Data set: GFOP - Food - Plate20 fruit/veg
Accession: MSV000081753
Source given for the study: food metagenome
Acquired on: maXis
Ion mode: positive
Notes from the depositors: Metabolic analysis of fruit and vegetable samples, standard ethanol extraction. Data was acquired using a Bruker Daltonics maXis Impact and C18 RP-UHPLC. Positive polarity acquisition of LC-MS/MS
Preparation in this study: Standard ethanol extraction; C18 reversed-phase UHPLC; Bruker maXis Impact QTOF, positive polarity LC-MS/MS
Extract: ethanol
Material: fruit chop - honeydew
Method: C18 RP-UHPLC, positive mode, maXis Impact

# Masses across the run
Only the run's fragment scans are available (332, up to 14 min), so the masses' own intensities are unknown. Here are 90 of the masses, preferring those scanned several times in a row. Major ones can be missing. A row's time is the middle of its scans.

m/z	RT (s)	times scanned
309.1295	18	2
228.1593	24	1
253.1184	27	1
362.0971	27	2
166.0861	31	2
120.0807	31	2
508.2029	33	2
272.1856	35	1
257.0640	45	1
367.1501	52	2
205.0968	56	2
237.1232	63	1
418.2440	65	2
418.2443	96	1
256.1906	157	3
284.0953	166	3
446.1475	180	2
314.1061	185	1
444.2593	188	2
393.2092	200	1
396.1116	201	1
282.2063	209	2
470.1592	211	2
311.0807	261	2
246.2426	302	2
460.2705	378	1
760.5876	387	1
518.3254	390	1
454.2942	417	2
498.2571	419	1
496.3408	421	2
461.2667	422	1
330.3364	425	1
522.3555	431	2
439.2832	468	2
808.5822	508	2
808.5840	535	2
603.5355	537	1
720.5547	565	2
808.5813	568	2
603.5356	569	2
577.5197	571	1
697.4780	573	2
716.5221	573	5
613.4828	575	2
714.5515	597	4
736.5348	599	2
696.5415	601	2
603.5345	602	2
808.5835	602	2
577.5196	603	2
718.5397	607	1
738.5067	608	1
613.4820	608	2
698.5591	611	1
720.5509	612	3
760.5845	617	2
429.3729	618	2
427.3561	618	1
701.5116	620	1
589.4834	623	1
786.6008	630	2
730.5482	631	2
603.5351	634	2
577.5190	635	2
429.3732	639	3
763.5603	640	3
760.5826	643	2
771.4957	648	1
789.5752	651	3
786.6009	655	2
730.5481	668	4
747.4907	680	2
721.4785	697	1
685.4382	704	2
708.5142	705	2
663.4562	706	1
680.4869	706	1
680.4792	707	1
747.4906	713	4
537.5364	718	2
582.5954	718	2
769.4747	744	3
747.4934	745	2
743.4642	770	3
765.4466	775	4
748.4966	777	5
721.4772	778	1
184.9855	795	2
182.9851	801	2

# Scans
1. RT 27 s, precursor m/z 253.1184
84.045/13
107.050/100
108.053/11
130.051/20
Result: Tentatively NC(CCC(=O)NCc1ccccc1O)C(=O)O or a related isomer (C12H16N2O4, [M+H]+). (p = 0.51).
Peak formulas, by exact mass:
84.045 C4H6NO+
107.050 C7H7O+
130.051 C5H8NO3+

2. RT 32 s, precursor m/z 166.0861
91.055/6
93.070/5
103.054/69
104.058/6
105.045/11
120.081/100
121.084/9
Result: Putatively Phenylalanine (C9H11NO2, [M+H]+): NC(Cc1ccccc1)C(=O)O.
Peak formulas, by exact mass:
91.055 C7H7+ benzyl/tropylium
93.070 C7H9+ from *Cc1ccccc1
103.054 C8H7+
120.081 C8H10N+ phenylalanine immonium

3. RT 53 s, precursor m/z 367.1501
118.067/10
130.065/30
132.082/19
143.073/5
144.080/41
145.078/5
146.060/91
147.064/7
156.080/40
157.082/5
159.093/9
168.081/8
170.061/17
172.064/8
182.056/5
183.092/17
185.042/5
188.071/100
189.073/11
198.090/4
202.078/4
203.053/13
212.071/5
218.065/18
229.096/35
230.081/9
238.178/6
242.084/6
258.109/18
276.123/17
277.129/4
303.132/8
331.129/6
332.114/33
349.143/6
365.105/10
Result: Level 3: C17H22N2O7 | [M+H]+ | 1-beta-D-Glucopyranosyl-L-tryptophan or isomer | NC(Cc1cn(C2OC(CO)C(O)C(O)C2O)c2ccccc12)C(=O)O.
Peak formulas, by exact mass:
130.065 C9H8N+
132.082 C9H10N+
144.080 C10H10N+
146.060 C9H8NO+
156.080 C11H10N+
168.081 C12H10N+
183.092 C12H11N2+
188.071 C11H10NO2+
218.065 C8H12NO6+
229.096 C13H13N2O2+
230.081 C13H12NO3+
258.109 C12H18O6+•
276.123 C15H18NO4+
332.114 C17H18NO6+

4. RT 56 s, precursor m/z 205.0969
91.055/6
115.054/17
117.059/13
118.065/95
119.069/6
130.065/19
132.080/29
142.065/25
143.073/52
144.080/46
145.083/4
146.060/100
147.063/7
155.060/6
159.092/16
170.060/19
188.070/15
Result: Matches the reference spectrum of Tryptophan. Formula C11H12N2O2, ion [M+H]+, structure NC(Cc1c[nH]c2ccccc12)C(=O)O.
Peak formulas, by exact mass:
91.055 C7H7+
115.054 C9H7+
118.065 C8H8N+ from *c1c[nH]c2ccccc12
130.065 C9H8N+ indolylmethyl (quinolinium)
132.080 C9H10N+ from *Cc1c[nH]c2ccccc12
142.065 C10H8N+
143.073 C10H9N+•
144.080 C10H10N+
146.060 C9H8NO+
159.092 C10H11N2+ tryptophan immonium
170.060 C11H8NO+
188.070 C11H10NO2+

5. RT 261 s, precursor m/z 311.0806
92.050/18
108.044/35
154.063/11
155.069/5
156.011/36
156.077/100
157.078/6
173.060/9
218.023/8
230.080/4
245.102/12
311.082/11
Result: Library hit: Sulfadimethoxine; C12H14N4O4S; [M+H]+; N(c1cc(OC)nc(OC)n1)S(=O)(=O)c1ccc(N)cc1. The isomer Sulfadoxine (COc1ncnc(NS(=O)(=O)c2ccc(N)cc2)c1OC) fits about as well.
Peak formulas, by exact mass:
92.050 C6H6N+
108.044 C6H6NO+
154.063 C8H10O3+•
156.011 C6H6NO2S+
156.077 C6H10N3O2+
218.023 C6H8N3O4S+
245.102 C12H13N4O2+
311.082 precursor

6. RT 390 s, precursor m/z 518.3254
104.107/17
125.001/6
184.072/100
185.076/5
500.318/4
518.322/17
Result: Fragments are those of a lysophosphatidylcholine. Mass fits LPC 18:3, C26H48NO7P, as [M+H]+.
Peak formulas, by exact mass:
104.107 C5H14NO+
125.001 C2H6O4P+
184.072 C5H15NO4P+
518.322 precursor

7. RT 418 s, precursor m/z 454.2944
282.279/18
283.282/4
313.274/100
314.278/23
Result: [M+H]+ of LPE 16:0, C21H44NO7P (rule-based lipid annotation).
Peak formulas, by exact mass:
282.279 C18H36NO+
313.274 C19H37O3+

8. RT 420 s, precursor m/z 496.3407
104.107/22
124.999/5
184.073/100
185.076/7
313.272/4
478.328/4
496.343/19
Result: Lipid: LPC 16:0 (C24H50NO7P, [M+H]+). The spectrum gives chain length, not branching or attachment site.
Peak formulas, by exact mass:
104.107 C5H14NO+
124.999 C2H6O4P+
184.073 C5H15NO4P+
313.272 C19H37O3+
478.328 C24H49NO6P+
496.343 precursor

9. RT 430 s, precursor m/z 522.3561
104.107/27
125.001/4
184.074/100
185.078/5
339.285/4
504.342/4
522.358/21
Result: lysophosphatidylcholine; LPC 18:1; C26H52NO7P; [M+H]+.
Peak formulas, by exact mass:
104.107 C5H14NO+
125.001 C2H6O4P+
184.074 C5H15NO4P+
504.342 C26H51NO6P+
522.358 precursor

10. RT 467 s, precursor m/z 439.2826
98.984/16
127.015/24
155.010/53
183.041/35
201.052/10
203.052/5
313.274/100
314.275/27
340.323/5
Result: Tentatively CCCCCCCCCCCCCCCC(=O)OCC(O)COP(=O)(O)OCC or a related isomer (C21H43O7P, [M+H]+). (p = 0.69).
Peak formulas, by exact mass:
98.984 H4O4P+
127.015 C2H8O4P+
155.010 C3H8O5P+
183.041 C5H12O5P+
201.052 C5H14O6P+
313.274 C19H37O3+

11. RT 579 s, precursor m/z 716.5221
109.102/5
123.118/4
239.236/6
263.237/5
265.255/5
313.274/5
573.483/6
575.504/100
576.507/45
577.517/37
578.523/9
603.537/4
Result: Level 3: PE 34:2 | C39H74NO8P | [M+H]+.
Peak formulas, by exact mass:
109.102 C8H13+
239.236 C16H31O+
263.237 C18H31O+
313.274 C19H37O3+
575.504 C37H67O4+
577.517 C37H69O4+

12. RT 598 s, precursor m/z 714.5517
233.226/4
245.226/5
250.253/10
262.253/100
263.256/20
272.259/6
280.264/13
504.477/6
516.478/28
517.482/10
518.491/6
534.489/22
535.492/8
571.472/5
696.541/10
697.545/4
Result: Tentatively the lipid HexCer 34:2;O3 (C40H75NO9, [M+H]+). (p = 0.53).
Peak formulas, by exact mass:
233.226 C17H29+
245.226 C18H29+
250.253 C17H32N+
262.253 C18H32N+
272.259 C16H34NO2+
280.264 C18H34NO+
504.477 C33H62NO2+
516.478 C34H62NO2+
518.491 C34H64NO2+
534.489 C34H64NO3+
571.472 C37H63O4+
696.541 C40H74NO8+

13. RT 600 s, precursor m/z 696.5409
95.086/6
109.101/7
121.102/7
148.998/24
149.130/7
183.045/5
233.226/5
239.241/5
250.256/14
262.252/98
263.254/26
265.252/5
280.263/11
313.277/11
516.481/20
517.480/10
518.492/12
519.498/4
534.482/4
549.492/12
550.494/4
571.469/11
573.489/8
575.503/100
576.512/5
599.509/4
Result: Appears at about the same time as scan 12, and together they fit one molecule, C40H75NO9, as [M+H]+ there and [M+H-H2O]+ here. Without that clue: Tentatively the lipid HexCer 34:3;O2 (C40H73NO8, [M+H]+). (p = 0.58).
Peak formulas, by exact mass:
95.086 C7H11+
109.101 C8H13+
121.102 C9H13+
183.045 C12H7O2+
233.226 C17H29+
262.252 C18H32N+
280.263 C18H34NO+
313.277 C22H35N+•
516.481 C34H62NO2+
518.492 C34H64NO2+
549.492 C38H63NO+•
571.469 C37H63O4+
573.489 C37H65O4+
575.503 C37H67O4+

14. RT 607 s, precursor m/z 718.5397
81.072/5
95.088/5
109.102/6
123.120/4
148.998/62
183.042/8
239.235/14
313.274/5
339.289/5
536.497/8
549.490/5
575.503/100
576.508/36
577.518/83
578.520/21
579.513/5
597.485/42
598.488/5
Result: Level 3: PE 34:1 | C39H76NO8P | [M+H]+.
Peak formulas, by exact mass:
109.102 C8H13+
183.042 C5H12O5P+
313.274 C19H37O3+
339.289 C21H39O3+
575.503 C37H67O4+
577.518 C37H69O4+
579.513 C33H72O5P+
597.485 C32H70O7P+

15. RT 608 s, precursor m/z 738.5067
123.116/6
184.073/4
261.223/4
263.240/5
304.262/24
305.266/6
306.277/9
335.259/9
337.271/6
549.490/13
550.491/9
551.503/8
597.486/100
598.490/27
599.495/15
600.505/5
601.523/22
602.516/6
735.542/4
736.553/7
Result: PE 36:5, C41H72NO8P, [M+H]+; phosphatidylethanolamine by its class-specific fragments.
Peak formulas, by exact mass:
123.116 C9H15+
261.223 C18H29O+
304.262 C20H34NO+
306.277 C20H36NO+
335.259 C21H35O3+
337.271 C21H37O3+
551.503 C35H67O4+
601.523 C39H69O4+
602.516 C38H68NO4+

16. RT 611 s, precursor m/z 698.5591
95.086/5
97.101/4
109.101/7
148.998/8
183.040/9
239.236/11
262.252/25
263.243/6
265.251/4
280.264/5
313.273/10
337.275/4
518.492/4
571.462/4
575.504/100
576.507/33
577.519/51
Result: Tentatively the lipid HexCer 34:2;O2 (C40H75NO8, [M+H]+). (p = 0.55).
Peak formulas, by exact mass:
95.086 C7H11+
97.101 C7H13+
109.101 C8H13+
239.236 C16H31O+
262.252 C18H32N+
280.264 C18H34NO+
313.273 C19H37O3+
337.275 C21H37O3+
518.492 C34H64NO2+
575.504 C37H67O4+
577.519 C37H69O4+

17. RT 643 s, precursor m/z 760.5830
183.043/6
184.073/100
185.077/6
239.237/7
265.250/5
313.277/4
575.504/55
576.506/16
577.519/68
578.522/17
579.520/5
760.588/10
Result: PC 34:1, C42H82NO8P, [M+H]+; phosphatidylcholine by its class-specific fragments.
Peak formulas, by exact mass:
183.043 C12H7O2+
184.073 C5H15NO4P+
239.237 C16H31O+
575.504 C37H67O4+
577.519 C37H69O4+
760.588 precursor

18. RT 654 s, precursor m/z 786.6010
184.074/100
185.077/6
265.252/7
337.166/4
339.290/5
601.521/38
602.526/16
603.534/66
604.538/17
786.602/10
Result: Lipid: PC 36:2 (C44H84NO8P, [M+H]+).
Peak formulas, by exact mass:
184.074 C5H15NO4P+
339.290 C21H39O3+
601.521 C39H69O4+
603.534 C39H71O4+
786.602 precursor

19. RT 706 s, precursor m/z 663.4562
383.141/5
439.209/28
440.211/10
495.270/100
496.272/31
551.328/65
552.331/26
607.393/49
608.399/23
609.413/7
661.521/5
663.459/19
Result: Tris(2,4-di-tert-butylphenyl)phosphate, C42H63O4P, [M+H]+, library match (level 2). SMILES CC(C)(C)c1ccc(OP(=O)(Oc2ccc(C(C)(C)C)cc2C(C)(C)C)Oc2ccc(C(C)(C)C)cc2C(C)(C)C)c(C(C)(C)C)c1.
Peak formulas, by exact mass:
383.141 C22H24O4P+
551.328 C34H48O4P+
607.393 C38H56O4P+
663.459 precursor

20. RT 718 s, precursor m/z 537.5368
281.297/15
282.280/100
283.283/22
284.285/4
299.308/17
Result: Tentatively N-[2-(hexadecanoylamino)ethyl]hexadecanamide, CCCCCCCCCCCCCCCC(=O)NCCNC(=O)CCCCCCCCCCCCCCC or a related isomer (C34H68N2O2, [M+H]+). (p = 0.68). Likely class: Fatty Acyls.
Peak formulas, by exact mass:
281.297 C18H37N2+
282.280 C18H36NO+
299.308 C18H39N2O+

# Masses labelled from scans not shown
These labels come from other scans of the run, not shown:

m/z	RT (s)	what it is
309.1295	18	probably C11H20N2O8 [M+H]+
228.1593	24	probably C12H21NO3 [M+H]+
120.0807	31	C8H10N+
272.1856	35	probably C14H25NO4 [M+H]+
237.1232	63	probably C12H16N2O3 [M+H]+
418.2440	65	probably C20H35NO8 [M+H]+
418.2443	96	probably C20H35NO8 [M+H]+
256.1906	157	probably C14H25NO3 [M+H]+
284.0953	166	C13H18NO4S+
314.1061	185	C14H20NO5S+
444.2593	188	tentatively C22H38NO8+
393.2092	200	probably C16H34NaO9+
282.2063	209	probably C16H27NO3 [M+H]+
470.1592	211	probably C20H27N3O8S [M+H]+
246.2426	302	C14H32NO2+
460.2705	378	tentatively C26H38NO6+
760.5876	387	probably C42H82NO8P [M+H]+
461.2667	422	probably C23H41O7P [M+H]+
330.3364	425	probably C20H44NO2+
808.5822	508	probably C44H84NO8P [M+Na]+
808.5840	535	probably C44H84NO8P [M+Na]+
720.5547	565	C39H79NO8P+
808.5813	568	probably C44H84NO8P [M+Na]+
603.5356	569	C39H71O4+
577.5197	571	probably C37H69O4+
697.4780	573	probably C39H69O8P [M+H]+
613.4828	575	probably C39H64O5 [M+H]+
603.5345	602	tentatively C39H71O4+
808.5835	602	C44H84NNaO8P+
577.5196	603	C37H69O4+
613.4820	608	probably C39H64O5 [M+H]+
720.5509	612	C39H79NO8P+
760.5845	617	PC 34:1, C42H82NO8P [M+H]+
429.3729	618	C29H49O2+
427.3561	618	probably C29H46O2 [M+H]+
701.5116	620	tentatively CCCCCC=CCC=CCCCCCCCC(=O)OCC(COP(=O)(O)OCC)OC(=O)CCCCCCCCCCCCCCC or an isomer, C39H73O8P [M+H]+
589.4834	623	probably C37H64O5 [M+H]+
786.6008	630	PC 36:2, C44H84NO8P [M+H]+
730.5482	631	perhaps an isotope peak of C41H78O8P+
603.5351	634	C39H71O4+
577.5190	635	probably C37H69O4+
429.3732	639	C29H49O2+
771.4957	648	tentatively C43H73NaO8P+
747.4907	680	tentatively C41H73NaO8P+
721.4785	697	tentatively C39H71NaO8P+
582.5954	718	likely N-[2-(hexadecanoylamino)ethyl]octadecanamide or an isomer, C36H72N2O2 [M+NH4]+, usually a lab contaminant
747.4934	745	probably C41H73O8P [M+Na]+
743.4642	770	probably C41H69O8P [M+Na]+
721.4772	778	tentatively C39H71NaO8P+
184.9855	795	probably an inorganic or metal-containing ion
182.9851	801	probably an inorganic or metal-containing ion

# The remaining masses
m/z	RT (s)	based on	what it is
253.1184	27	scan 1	tentatively NC(CCC(=O)NCc1ccccc1O)C(=O)O or an isomer, C12H16N2O4 [M+H]+
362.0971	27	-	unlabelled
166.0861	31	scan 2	putatively Phenylalanine, C9H11NO2 [M+H]+
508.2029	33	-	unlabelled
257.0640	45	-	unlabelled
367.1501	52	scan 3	tentatively 1-beta-D-Glucopyranosyl-L-tryptophan or an isomer, C17H22N2O7 [M+H]+
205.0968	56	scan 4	putatively Tryptophan, C11H12N2O2 [M+H]+
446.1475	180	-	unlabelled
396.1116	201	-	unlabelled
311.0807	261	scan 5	putatively Sulfadimethoxine or an isomer, C12H14N4O4S [M+H]+, often an added standard
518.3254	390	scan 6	LPC 18:3, C26H48NO7P [M+H]+
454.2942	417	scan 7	LPE 16:0, C21H44NO7P [M+H]+
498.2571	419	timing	probably [M+2Na-H]+ of the molecule that gives 454.2942 (LPE 16:0)
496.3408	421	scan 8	LPC 16:0, C24H50NO7P [M+H]+
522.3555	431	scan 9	LPC 18:1, C26H52NO7P [M+H]+
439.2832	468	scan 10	tentatively CCCCCCCCCCCCCCCC(=O)OCC(O)COP(=O)(O)OCC or an isomer, C21H43O7P [M+H]+
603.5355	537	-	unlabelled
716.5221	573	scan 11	PE 34:2, C39H74NO8P [M+H]+
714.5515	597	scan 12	tentatively HexCer 34:2;O3, C40H75NO9 [M+H]+
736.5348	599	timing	probably [M+Na]+ of the molecule that gives 714.5515 (tentatively HexCer 34:2;O3)
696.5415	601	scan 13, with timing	tentatively HexCer 34:3;O2, C40H73NO8 [M+H]+, though it may just be [M+H-H2O]+ of the molecule that gives 714.5515 (tentatively HexCer 34:2;O3)
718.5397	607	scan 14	PE 34:1, C39H76NO8P [M+H]+
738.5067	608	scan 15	PE 36:5, C41H72NO8P [M+H]+
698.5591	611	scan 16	tentatively HexCer 34:2;O2, C40H75NO8 [M+H]+
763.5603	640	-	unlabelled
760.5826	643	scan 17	PC 34:1, C42H82NO8P [M+H]+
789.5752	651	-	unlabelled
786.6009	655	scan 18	PC 36:2, C44H84NO8P [M+H]+
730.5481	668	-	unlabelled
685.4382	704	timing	probably [M+Na]+ of the molecule that gives 663.4562 (putatively Tris(2,4-di-tert-butylphenyl)phosphate), usually a lab contaminant
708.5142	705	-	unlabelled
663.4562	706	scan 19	putatively Tris(2,4-di-tert-butylphenyl)phosphate, C42H63O4P [M+H]+, usually a lab contaminant
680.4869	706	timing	probably [M+NH4]+ of the molecule that gives 663.4562 (putatively Tris(2,4-di-tert-butylphenyl)phosphate), usually a lab contaminant
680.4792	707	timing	probably [M+NH4]+ of the molecule that gives 663.4562 (putatively Tris(2,4-di-tert-butylphenyl)phosphate), usually a lab contaminant
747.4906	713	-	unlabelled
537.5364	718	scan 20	tentatively N-[2-(hexadecanoylamino)ethyl]hexadecanamide or an isomer, C34H68N2O2 [M+H]+, usually a lab contaminant
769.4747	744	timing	probably [M+2Na-H]+ of the molecule that gives 747.4934 (C41H73O8P)
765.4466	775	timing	probably [M+2Na-H]+ of the molecule that gives 743.4642 (C41H69O8P)
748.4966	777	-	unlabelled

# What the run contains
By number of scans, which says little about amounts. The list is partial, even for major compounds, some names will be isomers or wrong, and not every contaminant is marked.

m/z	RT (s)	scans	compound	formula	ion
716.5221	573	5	PE 34:2	C39H74NO8P	[M+H]+
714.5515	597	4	tentatively HexCer 34:2;O3	C40H75NO9	[M+H]+
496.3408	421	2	LPC 16:0	C24H50NO7P	[M+H]+
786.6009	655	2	PC 36:2	C44H84NO8P	[M+H]+
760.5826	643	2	PC 34:1	C42H82NO8P	[M+H]+
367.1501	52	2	tentatively 1-beta-D-Glucopyranosyl-L-tryptophan or an isomer	C17H22N2O7	[M+H]+
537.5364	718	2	tentatively N-[2-(hexadecanoylamino)ethyl]hexadecanamide or an isomer, usually a lab contaminant	C34H68N2O2	[M+H]+
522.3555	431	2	LPC 18:1	C26H52NO7P	[M+H]+
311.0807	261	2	putatively Sulfadimethoxine or an isomer, often an added standard	C12H14N4O4S	[M+H]+
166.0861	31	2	putatively Phenylalanine	C9H11NO2	[M+H]+
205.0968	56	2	putatively Tryptophan	C11H12N2O2	[M+H]+
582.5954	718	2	likely N-[2-(hexadecanoylamino)ethyl]octadecanamide or an isomer, usually a lab contaminant	C36H72N2O2	[M+NH4]+
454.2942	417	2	LPE 16:0	C21H44NO7P	[M+H]+
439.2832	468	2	tentatively CCCCCCCCCCCCCCCC(=O)OCC(O)COP(=O)(O)OCC or an isomer	C21H43O7P	[M+H]+
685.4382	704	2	putatively Tris(2,4-di-tert-butylphenyl)phosphate, usually a lab contaminant	C42H63O4P	probably [M+Na]+
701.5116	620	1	tentatively CCCCCC=CCC=CCCCCCCCC(=O)OCC(COP(=O)(O)OCC)OC(=O)CCCCCCCCCCCCCCC or an isomer	C39H73O8P	[M+H]+
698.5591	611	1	tentatively HexCer 34:2;O2	C40H75NO8	[M+H]+
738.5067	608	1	PE 36:5	C41H72NO8P	[M+H]+
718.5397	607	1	PE 34:1	C39H76NO8P	[M+H]+
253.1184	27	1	tentatively NC(CCC(=O)NCc1ccccc1O)C(=O)O or an isomer	C12H16N2O4	[M+H]+
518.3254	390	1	LPC 18:3	C26H48NO7P	[M+H]+